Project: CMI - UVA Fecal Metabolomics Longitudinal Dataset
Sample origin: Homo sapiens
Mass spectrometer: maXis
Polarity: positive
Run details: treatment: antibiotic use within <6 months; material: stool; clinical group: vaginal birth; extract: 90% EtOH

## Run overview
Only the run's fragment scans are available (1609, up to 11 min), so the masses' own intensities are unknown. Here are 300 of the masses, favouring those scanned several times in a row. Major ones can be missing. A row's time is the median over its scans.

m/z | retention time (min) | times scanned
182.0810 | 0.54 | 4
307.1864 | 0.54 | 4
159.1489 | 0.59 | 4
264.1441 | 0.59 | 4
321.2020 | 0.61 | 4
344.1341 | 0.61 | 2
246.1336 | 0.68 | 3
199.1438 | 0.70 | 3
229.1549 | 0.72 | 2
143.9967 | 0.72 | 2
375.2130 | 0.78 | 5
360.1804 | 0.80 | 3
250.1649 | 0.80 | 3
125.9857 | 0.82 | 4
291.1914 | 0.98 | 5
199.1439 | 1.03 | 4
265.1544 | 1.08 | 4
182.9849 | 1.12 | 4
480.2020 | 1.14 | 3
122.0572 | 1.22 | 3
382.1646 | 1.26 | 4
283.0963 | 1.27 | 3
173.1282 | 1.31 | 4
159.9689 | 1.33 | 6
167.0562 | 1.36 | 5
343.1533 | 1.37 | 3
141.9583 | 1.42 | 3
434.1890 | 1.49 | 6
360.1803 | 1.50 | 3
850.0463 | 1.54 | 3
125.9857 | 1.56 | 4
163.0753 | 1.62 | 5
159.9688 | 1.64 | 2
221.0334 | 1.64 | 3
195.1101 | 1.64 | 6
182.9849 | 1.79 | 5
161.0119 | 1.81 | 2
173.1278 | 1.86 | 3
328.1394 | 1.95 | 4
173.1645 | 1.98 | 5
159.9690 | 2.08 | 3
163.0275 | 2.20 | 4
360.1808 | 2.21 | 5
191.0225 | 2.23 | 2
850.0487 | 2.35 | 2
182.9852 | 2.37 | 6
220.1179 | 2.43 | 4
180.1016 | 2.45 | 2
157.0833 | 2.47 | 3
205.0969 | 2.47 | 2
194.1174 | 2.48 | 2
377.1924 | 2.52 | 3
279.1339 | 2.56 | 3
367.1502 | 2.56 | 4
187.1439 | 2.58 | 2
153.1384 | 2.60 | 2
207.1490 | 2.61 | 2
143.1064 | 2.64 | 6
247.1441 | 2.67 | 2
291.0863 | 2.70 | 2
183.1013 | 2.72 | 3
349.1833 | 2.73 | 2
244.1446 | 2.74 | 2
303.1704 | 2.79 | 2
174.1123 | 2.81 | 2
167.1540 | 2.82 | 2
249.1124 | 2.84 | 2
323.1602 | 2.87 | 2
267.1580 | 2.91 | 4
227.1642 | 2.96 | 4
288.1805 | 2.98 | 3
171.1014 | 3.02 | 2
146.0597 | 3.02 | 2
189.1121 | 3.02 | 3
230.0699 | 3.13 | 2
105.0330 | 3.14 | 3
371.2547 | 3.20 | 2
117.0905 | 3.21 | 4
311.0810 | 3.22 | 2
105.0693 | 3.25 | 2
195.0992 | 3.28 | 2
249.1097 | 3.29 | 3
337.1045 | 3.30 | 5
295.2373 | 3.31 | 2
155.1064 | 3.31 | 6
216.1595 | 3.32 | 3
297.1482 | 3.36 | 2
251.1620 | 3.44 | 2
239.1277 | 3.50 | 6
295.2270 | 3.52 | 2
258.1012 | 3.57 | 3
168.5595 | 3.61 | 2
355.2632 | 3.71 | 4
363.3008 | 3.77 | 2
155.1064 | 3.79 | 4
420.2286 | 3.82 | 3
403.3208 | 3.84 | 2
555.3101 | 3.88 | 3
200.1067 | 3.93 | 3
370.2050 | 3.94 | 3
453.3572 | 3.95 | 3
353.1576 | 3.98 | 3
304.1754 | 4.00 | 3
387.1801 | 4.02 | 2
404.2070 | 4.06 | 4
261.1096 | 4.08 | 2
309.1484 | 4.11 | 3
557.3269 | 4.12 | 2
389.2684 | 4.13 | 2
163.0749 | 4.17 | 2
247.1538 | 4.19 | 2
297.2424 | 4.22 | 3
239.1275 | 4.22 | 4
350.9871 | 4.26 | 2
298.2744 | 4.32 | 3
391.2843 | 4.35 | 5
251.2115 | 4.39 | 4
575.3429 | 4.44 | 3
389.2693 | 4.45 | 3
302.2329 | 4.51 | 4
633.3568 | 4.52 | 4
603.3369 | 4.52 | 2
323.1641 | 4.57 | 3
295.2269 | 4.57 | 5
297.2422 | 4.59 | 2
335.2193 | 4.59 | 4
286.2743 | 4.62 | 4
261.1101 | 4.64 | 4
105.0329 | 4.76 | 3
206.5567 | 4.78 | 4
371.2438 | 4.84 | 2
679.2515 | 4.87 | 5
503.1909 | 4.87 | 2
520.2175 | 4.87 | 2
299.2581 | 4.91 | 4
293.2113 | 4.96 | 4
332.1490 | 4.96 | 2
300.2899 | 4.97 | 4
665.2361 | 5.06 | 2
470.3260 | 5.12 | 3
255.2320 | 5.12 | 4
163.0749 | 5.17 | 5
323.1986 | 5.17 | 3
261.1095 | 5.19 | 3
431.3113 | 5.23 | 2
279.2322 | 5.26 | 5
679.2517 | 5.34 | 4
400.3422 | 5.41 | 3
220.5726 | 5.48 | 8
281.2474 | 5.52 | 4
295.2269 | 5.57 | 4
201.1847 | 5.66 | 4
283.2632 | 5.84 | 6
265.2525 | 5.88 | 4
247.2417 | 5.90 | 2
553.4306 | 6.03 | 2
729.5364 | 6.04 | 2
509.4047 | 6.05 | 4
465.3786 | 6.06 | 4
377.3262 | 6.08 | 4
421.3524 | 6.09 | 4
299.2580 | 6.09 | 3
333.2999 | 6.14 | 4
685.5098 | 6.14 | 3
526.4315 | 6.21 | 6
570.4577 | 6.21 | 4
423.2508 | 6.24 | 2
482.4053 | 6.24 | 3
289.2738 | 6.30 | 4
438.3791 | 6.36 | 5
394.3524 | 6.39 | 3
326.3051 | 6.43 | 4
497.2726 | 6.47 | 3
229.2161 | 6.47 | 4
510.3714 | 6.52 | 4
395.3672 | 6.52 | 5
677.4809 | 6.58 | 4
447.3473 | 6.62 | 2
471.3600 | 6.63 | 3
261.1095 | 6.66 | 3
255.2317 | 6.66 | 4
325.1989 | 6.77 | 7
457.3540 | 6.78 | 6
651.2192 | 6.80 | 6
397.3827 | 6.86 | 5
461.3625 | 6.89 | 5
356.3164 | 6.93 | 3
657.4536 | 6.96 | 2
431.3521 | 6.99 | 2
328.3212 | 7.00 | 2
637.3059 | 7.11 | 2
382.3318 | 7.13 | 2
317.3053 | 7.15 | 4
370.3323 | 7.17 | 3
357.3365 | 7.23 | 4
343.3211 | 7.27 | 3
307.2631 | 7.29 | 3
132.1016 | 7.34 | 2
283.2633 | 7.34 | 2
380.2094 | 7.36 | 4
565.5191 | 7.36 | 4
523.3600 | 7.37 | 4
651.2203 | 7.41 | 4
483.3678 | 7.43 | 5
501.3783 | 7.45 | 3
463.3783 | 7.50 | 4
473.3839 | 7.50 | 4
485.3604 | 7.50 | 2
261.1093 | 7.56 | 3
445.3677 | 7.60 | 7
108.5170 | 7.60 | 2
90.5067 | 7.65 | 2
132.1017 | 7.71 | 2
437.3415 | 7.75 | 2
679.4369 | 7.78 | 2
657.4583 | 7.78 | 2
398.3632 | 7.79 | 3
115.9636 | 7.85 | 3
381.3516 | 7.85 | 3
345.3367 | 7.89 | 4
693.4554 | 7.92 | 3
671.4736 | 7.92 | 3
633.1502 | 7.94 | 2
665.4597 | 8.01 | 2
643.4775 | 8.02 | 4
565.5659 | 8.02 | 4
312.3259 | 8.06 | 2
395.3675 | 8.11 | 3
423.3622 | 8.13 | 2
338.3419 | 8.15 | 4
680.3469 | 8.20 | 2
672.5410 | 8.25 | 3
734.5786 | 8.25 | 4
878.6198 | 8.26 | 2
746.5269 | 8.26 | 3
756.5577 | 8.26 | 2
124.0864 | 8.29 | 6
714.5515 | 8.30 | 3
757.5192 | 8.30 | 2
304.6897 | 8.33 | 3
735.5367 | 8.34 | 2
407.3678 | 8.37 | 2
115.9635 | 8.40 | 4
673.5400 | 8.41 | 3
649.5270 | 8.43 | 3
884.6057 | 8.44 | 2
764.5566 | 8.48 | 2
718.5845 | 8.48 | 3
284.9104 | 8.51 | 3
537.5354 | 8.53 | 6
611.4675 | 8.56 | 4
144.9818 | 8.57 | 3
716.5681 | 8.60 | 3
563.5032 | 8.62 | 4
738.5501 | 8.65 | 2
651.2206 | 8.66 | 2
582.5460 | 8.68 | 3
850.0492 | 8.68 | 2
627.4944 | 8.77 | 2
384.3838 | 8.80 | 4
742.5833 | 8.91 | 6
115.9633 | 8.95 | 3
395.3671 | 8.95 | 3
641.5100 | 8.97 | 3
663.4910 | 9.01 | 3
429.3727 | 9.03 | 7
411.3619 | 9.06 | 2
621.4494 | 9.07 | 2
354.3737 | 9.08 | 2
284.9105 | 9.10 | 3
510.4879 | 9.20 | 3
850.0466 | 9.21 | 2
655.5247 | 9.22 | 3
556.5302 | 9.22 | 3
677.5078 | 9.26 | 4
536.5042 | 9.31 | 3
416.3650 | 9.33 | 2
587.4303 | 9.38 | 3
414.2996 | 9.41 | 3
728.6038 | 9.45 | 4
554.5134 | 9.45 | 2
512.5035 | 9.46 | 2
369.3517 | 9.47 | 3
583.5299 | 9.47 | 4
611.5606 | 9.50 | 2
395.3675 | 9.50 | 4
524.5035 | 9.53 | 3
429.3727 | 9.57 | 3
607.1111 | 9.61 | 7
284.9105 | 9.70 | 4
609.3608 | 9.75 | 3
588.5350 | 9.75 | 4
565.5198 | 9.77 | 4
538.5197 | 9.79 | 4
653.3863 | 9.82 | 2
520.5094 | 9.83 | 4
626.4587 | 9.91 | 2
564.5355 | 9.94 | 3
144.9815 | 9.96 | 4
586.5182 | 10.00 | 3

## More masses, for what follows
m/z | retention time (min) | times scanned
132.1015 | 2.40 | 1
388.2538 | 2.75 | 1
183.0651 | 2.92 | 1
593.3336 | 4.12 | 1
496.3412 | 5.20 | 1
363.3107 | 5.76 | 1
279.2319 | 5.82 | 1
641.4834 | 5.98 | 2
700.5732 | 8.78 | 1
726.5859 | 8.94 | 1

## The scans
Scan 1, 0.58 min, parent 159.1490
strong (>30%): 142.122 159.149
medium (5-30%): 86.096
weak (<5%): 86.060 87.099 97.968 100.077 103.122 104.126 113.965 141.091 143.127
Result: Putatively C3:0 Cadaverine (C8H18N2O, [M+H]+): CCC(=O)NCCCCCN.
Fragment ions: 86.060 C4H8NO+ (*CNC(=O)CC); 86.096 C5H12N+ (*CCCCCN); 103.122 C5H15N2+ (*NCCCCCN); 142.122 C8H16NO+; 159.149 C8H19N2O+ (precursor)

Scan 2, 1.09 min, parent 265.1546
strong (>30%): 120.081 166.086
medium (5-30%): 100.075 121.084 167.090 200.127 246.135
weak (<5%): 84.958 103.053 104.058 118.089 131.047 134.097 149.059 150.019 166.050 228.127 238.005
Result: [M+H]+ of C14H20N2O3; a weak lead is 2-(5-aminopentanoylamino)-3-phenylpropanoic acid, NCCCCC(=O)NC(Cc1ccccc1)C(=O)O or something close to it. Estimated probability 0.51. Likely class: Carboxylic acids and derivatives.
Ranked candidates for C14H20N2O3 [M+H]+: 2-(5-aminopentanoylamino)-3-phenylpropanoic acid, NCCCCC(=O)NC(Cc1ccccc1)C(=O)O (24%); 2-(4-aminopentanoylamino)-3-phenylpropanoic acid, CC(N)CCC(=O)NC(Cc1ccccc1)C(=O)O (11%); 2-[(4-amino-2-methylbutanoyl)amino]-3-phenylpropanoic acid, CC(CCN)C(=O)NC(Cc1ccccc1)C(=O)O (4%); none of these (61%)
Fragment ions: 100.075 C5H10NO+; 120.081 C8H10N+; 166.086 C9H12NO2+; 200.127 C10H18NO3+

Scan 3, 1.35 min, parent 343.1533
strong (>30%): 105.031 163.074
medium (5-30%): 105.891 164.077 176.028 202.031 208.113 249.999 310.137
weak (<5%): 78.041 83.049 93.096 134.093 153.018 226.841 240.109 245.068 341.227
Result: Likely Di(propylene glycol) dibenzoate, CC(COCC(C)OC(=O)c1ccccc1)OC(=O)c1ccccc1 or a close isomer (C20H22O5, [M+H]+). Estimated probability 0.75.
Ranked candidates for C20H22O5 [M+H]+: Di(propylene glycol) dibenzoate, CC(COCC(C)OC(=O)c1ccccc1)OC(=O)c1ccccc1 (43%); 2-(2-benzoyloxypropoxy)propyl benzoate, CC(COC(=O)c1ccccc1)OCC(C)OC(=O)c1ccccc1 (6%); 3-(3-benzoyloxypropoxy)propyl benzoate, O=C(OCCCOCCCOC(=O)c1ccccc1)c1ccccc1 (5%); none of these (46%)
Fragment ions: 83.049 C5H7O+; 153.018 C7H5O4+; 163.074 C10H11O2+

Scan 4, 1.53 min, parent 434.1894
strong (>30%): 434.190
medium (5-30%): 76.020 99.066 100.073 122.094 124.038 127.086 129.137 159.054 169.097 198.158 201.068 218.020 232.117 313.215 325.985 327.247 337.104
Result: Tentatively Brexpiprazole, O=c1ccc2ccc(OCCCCN3CCN(c4cccc5sccc45)CC3)cc2[nH]1 (C25H27N3O2S, [M+H]+).

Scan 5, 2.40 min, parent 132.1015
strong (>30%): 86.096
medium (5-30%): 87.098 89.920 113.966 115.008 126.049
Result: [M+H]+ of C6H13NO2; a weak lead is Leucine, CC(C)CC(N)C(=O)O or something close to it. Estimated probability 0.61. Likely class: Carboxylic acids and derivatives.
Fragment ions: 86.096 C5H12N+

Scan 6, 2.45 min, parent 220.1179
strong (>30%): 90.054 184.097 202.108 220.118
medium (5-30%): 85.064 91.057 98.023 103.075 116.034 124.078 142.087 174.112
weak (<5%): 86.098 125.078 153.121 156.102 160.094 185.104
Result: Putatively pantothenic acid (C9H17NO5, [M+H]+): CC(C)(CO)C(O)C(=O)NCCC(=O)O. Belongs to Organooxygen compounds.
Fragment ions: 85.064 C5H9O+; 90.054 C3H8NO2+; 98.023 C4H4NO2+; 103.075 C5H11O2+ (*C(O)C(C)(C)CO); 116.034 C4H6NO3+ (*C(=O)NCCC(=O)O); 142.087 C7H12NO2+; 156.102 C8H14NO2+; 174.112 C8H16NO3+; 184.097 C9H14NO3+; 202.108 C9H16NO4+; 220.118 C9H18NO5+ (precursor)

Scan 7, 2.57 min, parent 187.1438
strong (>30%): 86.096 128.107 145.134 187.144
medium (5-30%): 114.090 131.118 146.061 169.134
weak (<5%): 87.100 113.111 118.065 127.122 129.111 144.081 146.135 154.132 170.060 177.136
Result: C9H18N2O2, seen as [M+H]+. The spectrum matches N-(5-acetamidopentyl)acetamide, CC(=O)NCCCCCNC(C)=O (MSI level 2). Class: Organic acids and derivatives / Carboxylic acids and derivatives.
Fragment ions: 86.096 C5H12N+; 114.090 C6H12NO+ (*CCCCNC(C)=O); 127.122 C7H15N2+; 128.107 C7H14NO+ (*CCCCCNC(C)=O); 131.118 C6H15N2O+; 145.134 C7H17N2O+; 169.134 C9H17N2O+; 187.144 C9H19N2O2+ (precursor)

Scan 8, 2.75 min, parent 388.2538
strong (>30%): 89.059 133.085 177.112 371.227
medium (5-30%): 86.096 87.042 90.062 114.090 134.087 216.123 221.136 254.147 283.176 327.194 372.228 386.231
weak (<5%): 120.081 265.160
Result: Likely Octaethylene glycol, OCCOCCOCCOCCOCCOCCOCCOCCO (C16H34O9, [M+NH4]+). Estimated probability 0.88. Likely class: Organooxygen compounds.
Ranked candidates for C16H34O9 [M+NH4]+: Octaethylene glycol, OCCOCCOCCOCCOCCOCCOCCOCCO (88%); none of these (12%)
Fragment ions: 89.059 C4H9O2+ (*CCOCCO); 133.085 C6H13O3+ (*CCOCCOCCO); 177.112 C8H17O4+ (*CCOCCOCCOCCO); 371.227 C16H35O9+

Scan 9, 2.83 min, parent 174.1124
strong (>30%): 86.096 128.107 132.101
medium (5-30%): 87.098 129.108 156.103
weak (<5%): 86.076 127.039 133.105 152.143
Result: Neutral formula C8H15NO3 ([M+H]+); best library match N-acetyl-l-leucine, SMILES CC(=O)NC(CC(C)C)C(=O)O. No standard was run, so an isomer is possible. Compound class: Organic acids and derivatives / Carboxylic acids and derivatives.
Fragment ions: 86.096 C5H12N+; 128.107 C7H14NO+; 132.101 C6H14NO2+

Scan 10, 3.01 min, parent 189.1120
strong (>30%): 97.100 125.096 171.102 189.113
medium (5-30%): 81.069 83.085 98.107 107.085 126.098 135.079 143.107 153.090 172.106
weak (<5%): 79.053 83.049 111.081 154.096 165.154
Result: Putatively Azelaic acid (C9H16O4, [M+H]+): O=C(O)CCCCCCCC(=O)O In shorthand, FA 9:1;O2. Regioisomers cannot be ruled out by MS2. Class: Fatty Acyls.
Fragment ions: 83.085 C6H11+; 97.100 C7H13+; 107.085 C8H11+; 125.096 C8H13O+; 135.079 C9H11O+; 143.107 C8H15O2+; 153.090 C9H13O2+; 171.102 C9H15O3+; 189.113 C9H17O4+ (precursor)

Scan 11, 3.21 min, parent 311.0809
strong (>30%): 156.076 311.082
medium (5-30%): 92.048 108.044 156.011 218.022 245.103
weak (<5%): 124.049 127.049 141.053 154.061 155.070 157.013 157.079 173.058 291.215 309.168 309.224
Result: Sulfadimethoxine, C12H14N4O4S, [M+H]+, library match (level 2). SMILES COc1cc(NS(=O)(=O)c2ccc(N)cc2)nc(OC)n1 Alternative with the same formula: Sulfadoxine (COc1ncnc(NS(=O)(=O)c2ccc(N)cc2)c1OC). Compound class: Benzenoids / Benzene and substituted derivatives.
Fragment ions: 92.048 C6H6N+; 108.044 C6H6NO+; 127.049 C5H7N2O2+; 154.061 C6H8N3O2+; 155.070 C8H11O3+; 156.011 C6H6NO2S+; 156.076 C6H10N3O2+; 218.022 C6H8N3O4S+; 245.103 C12H13N4O2+; 311.082 C12H15N4O4S+ (precursor)

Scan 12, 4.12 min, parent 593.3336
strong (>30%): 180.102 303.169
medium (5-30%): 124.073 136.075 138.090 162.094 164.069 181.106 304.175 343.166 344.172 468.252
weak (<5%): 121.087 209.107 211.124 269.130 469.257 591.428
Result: Tentatively Urobilinogen, CCC1=C(C)C(Cc2[nH]c(Cc3[nH]c(CC4NC(=O)C(C)=C4CC)c(C)c3CCC(=O)O)c(CCC(=O)O)c2C)NC1=O (C33H44N4O6, [M+H]+). Estimated probability 0.69. Likely class: Tetrapyrroles and derivatives.
Ranked candidates for C33H44N4O6 [M+H]+: Urobilinogen, CCC1=C(C)C(Cc2[nH]c(Cc3[nH]c(CC4NC(=O)C(C)=C4CC)c(C)c3CCC(=O)O)c(CCC(=O)O)c2C)NC1=O (69%); CCC1=C(C)C(Cc2[nH]c(Cc3[nH]c(CC4NC(=O)C(CC)=C4C)c(C)c3CCC(=O)O)c(CCC(=O)O)c2C)NC1=O (6%); none of these (25%)
Fragment ions: 136.075 C8H10NO+; 138.090 C8H12NO+; 164.069 C7H8N4O+•; 180.102 C10H14NO2+; 209.107 C14H13N2+; 303.169 C17H23N2O3+; 468.252 C31H34NO3+

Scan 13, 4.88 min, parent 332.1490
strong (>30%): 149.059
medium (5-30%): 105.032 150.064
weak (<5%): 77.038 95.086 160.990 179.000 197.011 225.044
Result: Best structure, with high confidence: Diethylene glycol dibenzoate, O=C(OCCOCCOC(=O)c1ccccc1)c1ccccc1 (C18H18O5, [M+NH4]+). Estimated probability 0.97. Likely class: Benzene and substituted derivatives.
Ranked candidates for C18H18O5 [M+NH4]+: Diethylene glycol dibenzoate, O=C(OCCOCCOC(=O)c1ccccc1)c1ccccc1 (97%); none of these (3%)
Fragment ions: 105.032 C7H5O+ benzoyl; 149.059 C9H9O2+ (*CCOC(=O)c1ccccc1)

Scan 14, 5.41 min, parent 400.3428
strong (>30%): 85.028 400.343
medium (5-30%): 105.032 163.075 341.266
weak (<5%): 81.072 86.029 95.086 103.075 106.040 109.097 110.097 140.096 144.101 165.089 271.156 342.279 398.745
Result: Fragments are those of a acylcarnitine. Mass fits CAR 16:0, C23H45NO4, as [M+H]+. The spectrum gives chain length, not branching or attachment site.
Fragment ions: 85.028 C4H5O2+; 103.075 C5H11O2+; 105.032 C7H5O+; 144.101 C7H14NO2+; 163.075 C10H11O2+; 400.343 C23H46NO4+ (precursor)

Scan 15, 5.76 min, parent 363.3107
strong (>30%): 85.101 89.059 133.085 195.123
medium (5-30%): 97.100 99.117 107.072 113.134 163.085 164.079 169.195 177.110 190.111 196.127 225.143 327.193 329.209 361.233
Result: [M+H]+ of C20H42O5; a weak lead is 3,6,9,12-Tetraoxatetracosan-1-ol, CCCCCCCCCCCCOCCOCCOCCOCCO or something close to it. This scan alone may not settle the call. Estimated probability 0.69.
Ranked candidates for C20H42O5 [M+H]+: 3,6,9,12-Tetraoxatetracosan-1-ol, CCCCCCCCCCCCOCCOCCOCCOCCO (29%); 2-[2-[2-[2-(4-methylundecoxy)ethoxy]ethoxy]ethoxy]ethanol, CCCCCCCC(C)CCCOCCOCCOCCOCCO (5%); 2-[2-[2-[2-(3-ethyldecoxy)ethoxy]ethoxy]ethoxy]ethanol, CCCCCCCC(CC)CCOCCOCCOCCOCCO (4%); 2-[2-[2-[2-(5-methylundecoxy)ethoxy]ethoxy]ethoxy]ethanol, CCCCCCC(C)CCCCOCCOCCOCCOCCO (4%); 2-[2-[2-[2-(2-methylundecoxy)ethoxy]ethoxy]ethoxy]ethanol, CCCCCCCCCC(C)COCCOCCOCCOCCO (4%); none of these (54%)
Fragment ions: 85.101 C6H13+; 97.100 C7H13+; 99.117 C7H15+; 169.195 C12H25+

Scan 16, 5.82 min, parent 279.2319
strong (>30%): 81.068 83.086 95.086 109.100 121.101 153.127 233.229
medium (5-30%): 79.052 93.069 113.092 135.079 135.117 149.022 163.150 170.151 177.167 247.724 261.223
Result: A weak lead: FA 18:3, C18H30O2, [M+H]+. Estimated probability 0.56.
Fragment ions: 83.086 C6H11+; 93.069 C7H9+; 95.086 C7H11+; 109.100 C8H13+; 121.101 C9H13+; 135.117 C10H15+; 153.127 C10H17O+

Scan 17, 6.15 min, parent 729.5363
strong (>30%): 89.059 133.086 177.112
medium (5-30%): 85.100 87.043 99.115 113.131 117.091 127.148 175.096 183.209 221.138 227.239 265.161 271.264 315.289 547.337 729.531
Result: [M+H]+ of C37H76O13; a weak lead is CCCCCCCCCCCCCOCCOCCOCCOCCOCCOCCOCCOCCOCCOCCOCCOCCO or something close to it. Estimated probability 0.51. Likely class: Organooxygen compounds.
Ranked candidates for C37H76O13 [M+H]+: CCCCCCCCCCCCCOCCOCCOCCOCCOCCOCCOCCOCCOCCOCCOCCOCCO (36%); CC(C)CCCCCCCCCCOCCOCCOCCOCCOCCOCCOCCOCCOCCOCCOCCOCCO (6%); CCCCCCC(CCCCC)COCCOCCOCCOCCOCCOCCOCCOCCOCCOCCOCCOCCO (5%); CCCCCCCC(CCCCC)OCCOCCOCCOCCOCCOCCOCCOCCOCCOCCOCCOCCO (4%); none of these (49%)
Fragment ions: 85.100 C6H13+; 87.043 C4H7O2+; 89.059 C4H9O2+; 117.091 C6H13O2+; 127.148 C9H19+; 133.086 C6H13O3+; 175.096 C8H15O4+; 177.112 C8H17O4+; 183.209 C13H27+; 221.138 C10H21O5+; 315.289 C19H39O3+; 729.531 C37H77O13+ (precursor)

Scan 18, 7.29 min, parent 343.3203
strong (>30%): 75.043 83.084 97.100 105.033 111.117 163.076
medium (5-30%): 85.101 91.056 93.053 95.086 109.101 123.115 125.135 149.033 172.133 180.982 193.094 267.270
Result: A weak lead: MG O-18:1, C21H42O3, [M+H]+.

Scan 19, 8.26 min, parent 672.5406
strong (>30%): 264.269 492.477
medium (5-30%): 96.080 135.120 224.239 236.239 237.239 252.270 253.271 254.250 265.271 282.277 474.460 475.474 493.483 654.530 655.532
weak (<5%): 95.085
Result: hexosylceramide; HexCer 18:1;O2/14:0; C38H73NO8; [M+H]+. Double-bond positions are not determined.
Fragment ions: 95.085 C7H11+; 96.080 C6H10N+; 492.477 C32H62NO2+; 654.530 C38H72NO7+

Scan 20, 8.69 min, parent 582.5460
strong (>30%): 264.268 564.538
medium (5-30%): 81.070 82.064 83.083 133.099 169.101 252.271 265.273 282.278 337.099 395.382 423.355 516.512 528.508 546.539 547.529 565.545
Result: Likely the lipid Cer 36:1;O3 (C36H71NO4, [M+H]+). Estimated probability 0.75.
Fragment ions: 81.070 C6H9+; 82.064 C5H8N+; 169.101 C13H13+; 264.268 C18H34N+; 282.278 C18H36NO+; 516.512 C35H66NO+

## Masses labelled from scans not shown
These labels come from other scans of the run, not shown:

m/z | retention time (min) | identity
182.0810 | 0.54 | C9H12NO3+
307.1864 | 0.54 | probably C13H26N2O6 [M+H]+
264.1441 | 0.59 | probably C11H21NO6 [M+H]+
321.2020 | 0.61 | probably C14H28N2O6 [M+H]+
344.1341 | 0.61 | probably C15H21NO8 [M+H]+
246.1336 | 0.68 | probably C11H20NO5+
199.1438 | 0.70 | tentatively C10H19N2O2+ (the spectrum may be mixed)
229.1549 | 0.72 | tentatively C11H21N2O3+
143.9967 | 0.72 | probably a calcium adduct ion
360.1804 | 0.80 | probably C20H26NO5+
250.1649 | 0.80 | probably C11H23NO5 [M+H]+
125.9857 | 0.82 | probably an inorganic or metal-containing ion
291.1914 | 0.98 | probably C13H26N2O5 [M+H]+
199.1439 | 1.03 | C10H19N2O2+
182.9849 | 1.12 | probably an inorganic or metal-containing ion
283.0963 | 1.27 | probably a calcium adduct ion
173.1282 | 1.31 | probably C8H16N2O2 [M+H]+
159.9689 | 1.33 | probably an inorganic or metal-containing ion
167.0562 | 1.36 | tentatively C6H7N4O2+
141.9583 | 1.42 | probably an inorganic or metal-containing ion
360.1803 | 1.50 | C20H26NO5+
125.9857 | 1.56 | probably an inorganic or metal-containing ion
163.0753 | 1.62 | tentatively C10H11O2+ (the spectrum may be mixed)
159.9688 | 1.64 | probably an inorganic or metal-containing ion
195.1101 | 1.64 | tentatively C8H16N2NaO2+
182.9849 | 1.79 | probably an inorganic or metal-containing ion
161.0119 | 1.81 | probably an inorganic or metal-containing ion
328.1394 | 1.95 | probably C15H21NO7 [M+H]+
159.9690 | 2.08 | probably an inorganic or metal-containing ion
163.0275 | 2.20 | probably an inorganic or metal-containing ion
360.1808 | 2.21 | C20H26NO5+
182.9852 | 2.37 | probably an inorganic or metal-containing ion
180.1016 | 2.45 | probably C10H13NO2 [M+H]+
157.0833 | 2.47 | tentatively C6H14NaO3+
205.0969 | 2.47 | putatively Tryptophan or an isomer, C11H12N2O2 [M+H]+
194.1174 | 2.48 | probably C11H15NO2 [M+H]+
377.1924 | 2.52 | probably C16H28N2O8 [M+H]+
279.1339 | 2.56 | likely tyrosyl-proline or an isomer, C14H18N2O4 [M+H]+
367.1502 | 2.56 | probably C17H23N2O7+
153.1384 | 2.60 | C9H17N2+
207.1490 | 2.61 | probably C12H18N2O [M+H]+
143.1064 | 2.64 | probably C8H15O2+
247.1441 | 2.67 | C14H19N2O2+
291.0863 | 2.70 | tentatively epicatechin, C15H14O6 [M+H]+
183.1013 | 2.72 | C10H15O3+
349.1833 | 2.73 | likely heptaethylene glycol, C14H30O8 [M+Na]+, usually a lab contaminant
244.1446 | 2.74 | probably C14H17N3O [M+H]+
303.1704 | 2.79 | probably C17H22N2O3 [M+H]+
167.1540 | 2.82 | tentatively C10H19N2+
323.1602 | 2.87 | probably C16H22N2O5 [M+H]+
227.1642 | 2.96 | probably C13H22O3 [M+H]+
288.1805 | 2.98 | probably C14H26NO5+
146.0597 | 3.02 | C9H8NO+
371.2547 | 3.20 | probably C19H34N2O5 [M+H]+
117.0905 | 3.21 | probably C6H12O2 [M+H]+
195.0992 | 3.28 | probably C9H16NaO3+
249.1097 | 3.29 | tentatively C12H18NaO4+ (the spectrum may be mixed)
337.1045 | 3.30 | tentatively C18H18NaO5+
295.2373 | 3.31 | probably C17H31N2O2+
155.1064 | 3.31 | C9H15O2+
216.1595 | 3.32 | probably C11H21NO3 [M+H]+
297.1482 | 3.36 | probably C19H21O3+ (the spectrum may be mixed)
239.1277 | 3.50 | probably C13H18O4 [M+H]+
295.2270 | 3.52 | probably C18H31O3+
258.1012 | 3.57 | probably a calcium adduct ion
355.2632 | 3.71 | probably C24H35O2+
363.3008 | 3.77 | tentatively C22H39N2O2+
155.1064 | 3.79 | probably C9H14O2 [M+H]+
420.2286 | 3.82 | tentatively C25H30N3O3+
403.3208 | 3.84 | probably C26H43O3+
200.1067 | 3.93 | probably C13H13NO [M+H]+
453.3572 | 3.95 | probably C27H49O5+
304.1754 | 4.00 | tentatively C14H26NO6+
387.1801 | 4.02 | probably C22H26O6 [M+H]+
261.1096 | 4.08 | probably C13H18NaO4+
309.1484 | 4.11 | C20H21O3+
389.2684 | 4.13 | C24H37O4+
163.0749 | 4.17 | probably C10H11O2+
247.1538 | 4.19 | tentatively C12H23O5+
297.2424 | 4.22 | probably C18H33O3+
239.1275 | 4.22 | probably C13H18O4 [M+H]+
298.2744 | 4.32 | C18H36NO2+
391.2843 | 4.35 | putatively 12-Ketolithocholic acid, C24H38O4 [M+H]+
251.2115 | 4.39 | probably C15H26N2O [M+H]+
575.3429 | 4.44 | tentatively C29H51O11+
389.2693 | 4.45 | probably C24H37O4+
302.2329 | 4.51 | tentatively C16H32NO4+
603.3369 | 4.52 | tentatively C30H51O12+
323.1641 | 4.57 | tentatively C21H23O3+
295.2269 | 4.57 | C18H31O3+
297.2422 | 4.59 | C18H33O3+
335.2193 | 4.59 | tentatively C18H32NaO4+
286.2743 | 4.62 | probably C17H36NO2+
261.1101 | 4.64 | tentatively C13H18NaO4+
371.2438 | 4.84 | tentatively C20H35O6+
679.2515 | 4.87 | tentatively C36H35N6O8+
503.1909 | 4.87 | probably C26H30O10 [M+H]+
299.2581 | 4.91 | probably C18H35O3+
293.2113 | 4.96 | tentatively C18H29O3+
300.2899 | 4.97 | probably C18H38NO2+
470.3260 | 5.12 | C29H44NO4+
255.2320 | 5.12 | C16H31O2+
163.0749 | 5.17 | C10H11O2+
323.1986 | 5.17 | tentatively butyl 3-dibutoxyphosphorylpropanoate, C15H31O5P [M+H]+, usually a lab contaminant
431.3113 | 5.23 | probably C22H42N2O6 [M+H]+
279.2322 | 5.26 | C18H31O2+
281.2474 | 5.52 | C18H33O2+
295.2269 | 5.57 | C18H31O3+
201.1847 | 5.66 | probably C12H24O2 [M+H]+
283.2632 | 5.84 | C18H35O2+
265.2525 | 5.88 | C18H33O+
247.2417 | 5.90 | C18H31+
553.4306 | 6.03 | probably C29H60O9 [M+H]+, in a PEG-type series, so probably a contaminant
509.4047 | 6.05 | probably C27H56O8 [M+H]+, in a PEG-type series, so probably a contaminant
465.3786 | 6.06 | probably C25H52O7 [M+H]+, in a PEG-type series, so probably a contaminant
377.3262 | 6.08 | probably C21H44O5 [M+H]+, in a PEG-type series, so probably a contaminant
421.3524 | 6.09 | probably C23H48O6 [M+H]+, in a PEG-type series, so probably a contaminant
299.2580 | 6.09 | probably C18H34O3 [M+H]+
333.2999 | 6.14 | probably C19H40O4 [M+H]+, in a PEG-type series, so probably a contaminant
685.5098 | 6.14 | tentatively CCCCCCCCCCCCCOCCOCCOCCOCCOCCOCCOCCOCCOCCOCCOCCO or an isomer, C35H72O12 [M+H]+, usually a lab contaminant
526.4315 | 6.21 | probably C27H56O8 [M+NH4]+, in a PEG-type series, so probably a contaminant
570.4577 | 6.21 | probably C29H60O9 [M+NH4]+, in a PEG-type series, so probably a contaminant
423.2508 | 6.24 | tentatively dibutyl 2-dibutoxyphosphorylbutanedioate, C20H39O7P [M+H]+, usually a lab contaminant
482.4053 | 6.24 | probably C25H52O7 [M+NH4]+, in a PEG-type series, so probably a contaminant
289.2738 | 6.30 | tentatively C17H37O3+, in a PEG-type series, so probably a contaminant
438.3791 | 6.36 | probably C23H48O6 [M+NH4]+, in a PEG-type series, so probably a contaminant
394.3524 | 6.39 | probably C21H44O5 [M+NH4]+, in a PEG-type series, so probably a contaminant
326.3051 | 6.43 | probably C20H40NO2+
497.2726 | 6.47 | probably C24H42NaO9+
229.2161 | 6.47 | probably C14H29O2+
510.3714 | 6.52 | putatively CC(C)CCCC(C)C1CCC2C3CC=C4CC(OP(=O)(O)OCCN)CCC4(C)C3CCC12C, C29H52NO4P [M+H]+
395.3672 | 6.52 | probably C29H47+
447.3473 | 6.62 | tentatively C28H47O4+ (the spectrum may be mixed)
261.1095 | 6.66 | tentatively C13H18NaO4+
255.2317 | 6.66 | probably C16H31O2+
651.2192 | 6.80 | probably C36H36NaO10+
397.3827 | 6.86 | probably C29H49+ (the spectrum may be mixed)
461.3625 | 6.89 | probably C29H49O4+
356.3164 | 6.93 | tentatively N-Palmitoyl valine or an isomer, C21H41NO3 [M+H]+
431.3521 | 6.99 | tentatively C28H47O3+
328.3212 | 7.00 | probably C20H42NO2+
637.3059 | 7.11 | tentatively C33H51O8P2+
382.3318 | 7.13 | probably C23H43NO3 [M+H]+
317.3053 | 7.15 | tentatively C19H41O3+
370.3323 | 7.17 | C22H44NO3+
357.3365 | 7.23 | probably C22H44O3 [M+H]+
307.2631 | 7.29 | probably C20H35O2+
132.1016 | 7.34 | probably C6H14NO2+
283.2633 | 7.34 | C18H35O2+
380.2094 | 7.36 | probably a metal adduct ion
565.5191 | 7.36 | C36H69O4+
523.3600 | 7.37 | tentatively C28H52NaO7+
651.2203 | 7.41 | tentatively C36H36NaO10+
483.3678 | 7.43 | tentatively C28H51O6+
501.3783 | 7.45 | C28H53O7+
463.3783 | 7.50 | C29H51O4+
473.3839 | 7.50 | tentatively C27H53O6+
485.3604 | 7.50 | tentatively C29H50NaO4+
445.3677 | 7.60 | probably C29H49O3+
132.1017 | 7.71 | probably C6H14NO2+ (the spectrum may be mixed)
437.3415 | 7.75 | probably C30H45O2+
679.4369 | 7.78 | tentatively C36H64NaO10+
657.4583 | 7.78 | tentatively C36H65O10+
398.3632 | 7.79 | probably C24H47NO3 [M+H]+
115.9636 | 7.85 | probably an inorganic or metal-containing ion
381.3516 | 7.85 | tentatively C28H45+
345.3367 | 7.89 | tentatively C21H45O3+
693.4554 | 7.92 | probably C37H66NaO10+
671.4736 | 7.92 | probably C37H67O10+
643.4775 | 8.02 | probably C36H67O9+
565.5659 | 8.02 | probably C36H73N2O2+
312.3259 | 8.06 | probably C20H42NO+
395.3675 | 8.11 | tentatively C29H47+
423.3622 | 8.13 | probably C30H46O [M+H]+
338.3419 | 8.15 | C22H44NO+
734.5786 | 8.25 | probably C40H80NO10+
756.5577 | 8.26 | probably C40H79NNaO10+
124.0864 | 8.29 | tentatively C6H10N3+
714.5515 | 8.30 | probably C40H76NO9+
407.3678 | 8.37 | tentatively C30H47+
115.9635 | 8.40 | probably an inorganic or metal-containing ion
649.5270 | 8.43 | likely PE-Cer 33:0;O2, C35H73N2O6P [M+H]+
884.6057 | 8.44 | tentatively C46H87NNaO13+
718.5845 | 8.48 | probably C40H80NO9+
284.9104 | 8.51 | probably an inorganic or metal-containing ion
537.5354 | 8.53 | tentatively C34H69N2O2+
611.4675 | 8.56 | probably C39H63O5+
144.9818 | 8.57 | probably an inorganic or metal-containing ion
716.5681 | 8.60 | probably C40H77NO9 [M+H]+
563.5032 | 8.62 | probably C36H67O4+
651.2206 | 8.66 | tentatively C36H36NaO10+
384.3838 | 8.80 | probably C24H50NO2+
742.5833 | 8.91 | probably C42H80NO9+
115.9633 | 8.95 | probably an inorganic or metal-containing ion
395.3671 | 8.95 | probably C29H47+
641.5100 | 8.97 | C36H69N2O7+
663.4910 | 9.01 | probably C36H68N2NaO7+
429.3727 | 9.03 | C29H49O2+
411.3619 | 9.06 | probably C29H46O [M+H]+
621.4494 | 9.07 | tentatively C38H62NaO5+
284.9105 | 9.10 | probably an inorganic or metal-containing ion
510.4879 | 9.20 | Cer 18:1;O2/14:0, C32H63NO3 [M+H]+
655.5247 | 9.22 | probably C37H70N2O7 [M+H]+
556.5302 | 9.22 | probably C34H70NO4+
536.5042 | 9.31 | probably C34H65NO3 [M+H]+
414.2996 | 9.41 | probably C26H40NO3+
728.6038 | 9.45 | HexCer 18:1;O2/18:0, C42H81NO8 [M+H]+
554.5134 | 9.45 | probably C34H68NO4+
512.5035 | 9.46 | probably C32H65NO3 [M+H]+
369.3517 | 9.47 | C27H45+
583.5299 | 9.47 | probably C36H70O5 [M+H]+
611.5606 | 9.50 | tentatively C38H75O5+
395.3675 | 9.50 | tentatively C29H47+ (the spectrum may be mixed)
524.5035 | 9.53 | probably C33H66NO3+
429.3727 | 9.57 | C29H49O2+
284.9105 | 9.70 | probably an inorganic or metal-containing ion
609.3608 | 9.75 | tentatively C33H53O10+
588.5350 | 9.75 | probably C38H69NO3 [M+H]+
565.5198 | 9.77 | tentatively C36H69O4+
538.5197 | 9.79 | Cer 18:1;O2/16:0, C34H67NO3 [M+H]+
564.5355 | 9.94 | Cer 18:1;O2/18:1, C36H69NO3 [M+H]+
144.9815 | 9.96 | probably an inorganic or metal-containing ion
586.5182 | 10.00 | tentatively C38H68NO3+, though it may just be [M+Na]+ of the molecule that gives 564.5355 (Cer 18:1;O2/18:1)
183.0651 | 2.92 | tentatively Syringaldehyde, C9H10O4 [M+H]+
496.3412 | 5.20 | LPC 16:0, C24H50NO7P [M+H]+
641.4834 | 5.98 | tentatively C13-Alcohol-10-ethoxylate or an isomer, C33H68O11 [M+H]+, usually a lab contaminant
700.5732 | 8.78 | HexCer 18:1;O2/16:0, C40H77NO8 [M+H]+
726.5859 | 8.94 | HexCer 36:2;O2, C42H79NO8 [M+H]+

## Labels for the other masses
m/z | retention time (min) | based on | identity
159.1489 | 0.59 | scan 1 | putatively C3:0 Cadaverine, C8H18N2O [M+H]+
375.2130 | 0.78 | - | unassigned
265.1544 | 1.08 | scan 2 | tentatively 2-(5-aminopentanoylamino)-3-phenylpropanoic acid or an isomer, C14H20N2O3 [M+H]+
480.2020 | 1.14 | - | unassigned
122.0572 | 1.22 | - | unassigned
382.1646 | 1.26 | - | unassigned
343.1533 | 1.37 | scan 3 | likely Di(propylene glycol) dibenzoate or an isomer, C20H22O5 [M+H]+, usually a lab contaminant
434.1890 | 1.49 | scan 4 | tentatively Brexpiprazole, C25H27N3O2S [M+H]+
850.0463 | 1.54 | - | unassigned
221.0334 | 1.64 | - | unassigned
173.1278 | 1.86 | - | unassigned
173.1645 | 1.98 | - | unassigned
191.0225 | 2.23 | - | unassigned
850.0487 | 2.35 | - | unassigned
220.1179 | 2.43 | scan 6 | putatively pantothenic acid, C9H17NO5 [M+H]+
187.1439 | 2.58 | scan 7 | putatively N-(5-acetamidopentyl)acetamide, C9H18N2O2 [M+H]+
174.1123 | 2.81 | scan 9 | putatively N-acetyl-l-leucine or an isomer, C8H15NO3 [M+H]+
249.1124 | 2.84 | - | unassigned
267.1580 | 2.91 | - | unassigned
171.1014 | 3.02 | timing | probably [M+H-H2O]+ of the molecule that gives 189.1121 (putatively Azelaic acid)
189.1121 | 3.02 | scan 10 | putatively Azelaic acid, C9H16O4 [M+H]+
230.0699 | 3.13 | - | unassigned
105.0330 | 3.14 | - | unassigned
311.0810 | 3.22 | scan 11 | putatively Sulfadimethoxine or an isomer, C12H14N4O4S [M+H]+, often an added standard
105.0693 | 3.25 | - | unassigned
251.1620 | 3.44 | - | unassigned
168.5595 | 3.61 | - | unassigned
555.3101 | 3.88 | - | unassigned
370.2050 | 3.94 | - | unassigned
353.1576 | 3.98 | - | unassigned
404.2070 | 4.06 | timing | probably [M+NH4]+ of the molecule that gives 387.1801 (C22H26O6)
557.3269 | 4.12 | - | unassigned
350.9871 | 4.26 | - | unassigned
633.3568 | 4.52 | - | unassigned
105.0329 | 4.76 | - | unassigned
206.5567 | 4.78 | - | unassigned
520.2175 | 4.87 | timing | probably [M+NH4]+ of the molecule that gives 503.1909 (C26H30O10)
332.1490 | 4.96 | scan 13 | Diethylene glycol dibenzoate, C18H18O5 [M+NH4]+, usually a lab contaminant
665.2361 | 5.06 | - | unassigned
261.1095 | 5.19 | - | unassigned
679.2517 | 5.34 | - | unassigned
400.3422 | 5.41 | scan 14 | CAR 16:0, C23H45NO4 [M+H]+
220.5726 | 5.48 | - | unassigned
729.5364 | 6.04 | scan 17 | tentatively CCCCCCCCCCCCCOCCOCCOCCOCCOCCOCCOCCOCCOCCOCCOCCOCCO or an isomer, C37H76O13 [M+H]+, usually a lab contaminant
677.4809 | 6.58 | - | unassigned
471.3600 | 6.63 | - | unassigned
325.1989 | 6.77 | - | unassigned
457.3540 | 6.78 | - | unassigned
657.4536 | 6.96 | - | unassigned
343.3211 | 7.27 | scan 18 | tentatively MG O-18:1, C21H42O3 [M+H]+
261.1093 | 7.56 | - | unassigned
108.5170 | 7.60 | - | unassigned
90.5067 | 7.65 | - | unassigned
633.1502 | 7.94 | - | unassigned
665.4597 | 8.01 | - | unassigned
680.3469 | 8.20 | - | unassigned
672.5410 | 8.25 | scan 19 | HexCer 18:1;O2/14:0, C38H73NO8 [M+H]+
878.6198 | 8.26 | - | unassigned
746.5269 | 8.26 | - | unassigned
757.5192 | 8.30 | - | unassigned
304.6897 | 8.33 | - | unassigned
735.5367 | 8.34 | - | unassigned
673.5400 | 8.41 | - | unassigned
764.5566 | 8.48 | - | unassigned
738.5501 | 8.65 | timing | probably [M+Na]+ of the molecule that gives 716.5681 (C40H77NO9)
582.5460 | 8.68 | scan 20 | likely Cer 36:1;O3, C36H71NO4 [M+H]+
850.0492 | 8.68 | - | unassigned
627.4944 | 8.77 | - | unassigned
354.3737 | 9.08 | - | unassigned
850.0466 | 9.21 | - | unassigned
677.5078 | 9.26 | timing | probably [M+Na]+ of the molecule that gives 655.5247 (C37H70N2O7)
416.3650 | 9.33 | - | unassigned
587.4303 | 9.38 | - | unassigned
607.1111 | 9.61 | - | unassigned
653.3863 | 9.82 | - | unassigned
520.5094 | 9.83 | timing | probably [M+H-H2O]+ of the molecule that gives 538.5197 (Cer 18:1;O2/16:0)
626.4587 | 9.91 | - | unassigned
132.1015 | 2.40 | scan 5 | tentatively Leucine or an isomer, C6H13NO2 [M+H]+
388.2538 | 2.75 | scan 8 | likely Octaethylene glycol, C16H34O9 [M+NH4]+, usually a lab contaminant
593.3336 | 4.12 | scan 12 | tentatively Urobilinogen, C33H44N4O6 [M+H]+
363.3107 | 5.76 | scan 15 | tentatively 3,6,9,12-Tetraoxatetracosan-1-ol or an isomer, C20H42O5 [M+H]+, usually a lab contaminant
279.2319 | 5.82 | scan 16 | tentatively FA 18:3, C18H30O2 [M+H]+

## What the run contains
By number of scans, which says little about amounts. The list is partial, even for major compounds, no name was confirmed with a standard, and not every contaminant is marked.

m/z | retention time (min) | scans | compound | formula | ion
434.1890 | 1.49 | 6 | tentatively Brexpiprazole | C25H27N3O2S | [M+H]+
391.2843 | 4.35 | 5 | putatively 12-Ketolithocholic acid | C24H38O4 | [M+H]+
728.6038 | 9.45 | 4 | HexCer 18:1;O2/18:0 | C42H81NO8 | [M+H]+
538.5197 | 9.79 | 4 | Cer 18:1;O2/16:0 | C34H67NO3 | [M+H]+
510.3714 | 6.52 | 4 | putatively CC(C)CCCC(C)C1CCC2C3CC=C4CC(OP(=O)(O)OCCN)CCC4(C)C3CCC12C | C29H52NO4P | [M+H]+
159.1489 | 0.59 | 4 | putatively C3:0 Cadaverine | C8H18N2O | [M+H]+
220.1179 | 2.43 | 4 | putatively pantothenic acid | C9H17NO5 | [M+H]+
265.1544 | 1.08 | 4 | tentatively 2-(5-aminopentanoylamino)-3-phenylpropanoic acid or an isomer | C14H20N2O3 | [M+H]+
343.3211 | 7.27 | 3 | tentatively MG O-18:1 | C21H42O3 | [M+H]+
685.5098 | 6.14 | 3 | tentatively CCCCCCCCCCCCCOCCOCCOCCOCCOCCOCCOCCOCCOCCOCCOCCO or an isomer, usually a lab contaminant | C35H72O12 | [M+H]+
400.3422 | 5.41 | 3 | CAR 16:0 | C23H45NO4 | [M+H]+
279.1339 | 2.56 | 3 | likely tyrosyl-proline or an isomer | C14H18N2O4 | [M+H]+
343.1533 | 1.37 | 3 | likely Di(propylene glycol) dibenzoate or an isomer, usually a lab contaminant | C20H22O5 | [M+H]+
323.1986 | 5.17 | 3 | tentatively butyl 3-dibutoxyphosphorylpropanoate, usually a lab contaminant | C15H31O5P | [M+H]+
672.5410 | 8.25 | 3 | HexCer 18:1;O2/14:0 | C38H73NO8 | [M+H]+
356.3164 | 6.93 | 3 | tentatively N-Palmitoyl valine or an isomer | C21H41NO3 | [M+H]+
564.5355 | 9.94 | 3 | Cer 18:1;O2/18:1 | C36H69NO3 | [M+H]+
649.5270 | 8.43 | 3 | likely PE-Cer 33:0;O2 | C35H73N2O6P | [M+H]+
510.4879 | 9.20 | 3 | Cer 18:1;O2/14:0 | C32H63NO3 | [M+H]+
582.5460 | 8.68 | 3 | likely Cer 36:1;O3 | C36H71NO4 | [M+H]+
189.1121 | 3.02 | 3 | putatively Azelaic acid | C9H16O4 | [M+H]+
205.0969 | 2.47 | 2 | putatively Tryptophan or an isomer | C11H12N2O2 | [M+H]+
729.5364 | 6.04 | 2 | tentatively CCCCCCCCCCCCCOCCOCCOCCOCCOCCOCCOCCOCCOCCOCCOCCOCCO or an isomer, usually a lab contaminant | C37H76O13 | [M+H]+
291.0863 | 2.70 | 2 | tentatively epicatechin | C15H14O6 | [M+H]+
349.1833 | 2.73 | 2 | likely heptaethylene glycol, usually a lab contaminant | C14H30O8 | [M+Na]+
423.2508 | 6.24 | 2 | tentatively dibutyl 2-dibutoxyphosphorylbutanedioate, usually a lab contaminant | C20H39O7P | [M+H]+
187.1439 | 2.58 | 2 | putatively N-(5-acetamidopentyl)acetamide | C9H18N2O2 | [M+H]+
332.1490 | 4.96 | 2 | Diethylene glycol dibenzoate, usually a lab contaminant | C18H18O5 | [M+NH4]+
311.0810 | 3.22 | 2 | putatively Sulfadimethoxine or an isomer, often an added standard | C12H14N4O4S | [M+H]+
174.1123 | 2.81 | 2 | putatively N-acetyl-l-leucine or an isomer | C8H15NO3 | [M+H]+
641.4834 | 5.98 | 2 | tentatively C13-Alcohol-10-ethoxylate or an isomer, usually a lab contaminant | C33H68O11 | [M+H]+
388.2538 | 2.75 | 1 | likely Octaethylene glycol, usually a lab contaminant | C16H34O9 | [M+NH4]+
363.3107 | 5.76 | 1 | tentatively 3,6,9,12-Tetraoxatetracosan-1-ol or an isomer, usually a lab contaminant | C20H42O5 | [M+H]+
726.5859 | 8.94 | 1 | HexCer 36:2;O2 | C42H79NO8 | [M+H]+
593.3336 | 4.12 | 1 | tentatively Urobilinogen | C33H44N4O6 | [M+H]+
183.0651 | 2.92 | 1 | tentatively Syringaldehyde | C9H10O4 | [M+H]+
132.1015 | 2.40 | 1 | tentatively Leucine or an isomer | C6H13NO2 | [M+H]+
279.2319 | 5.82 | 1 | tentatively FA 18:3 | C18H30O2 | [M+H]+
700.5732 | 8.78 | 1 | HexCer 18:1;O2/16:0 | C40H77NO8 | [M+H]+
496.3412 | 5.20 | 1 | LPC 16:0 | C24H50NO7P | [M+H]+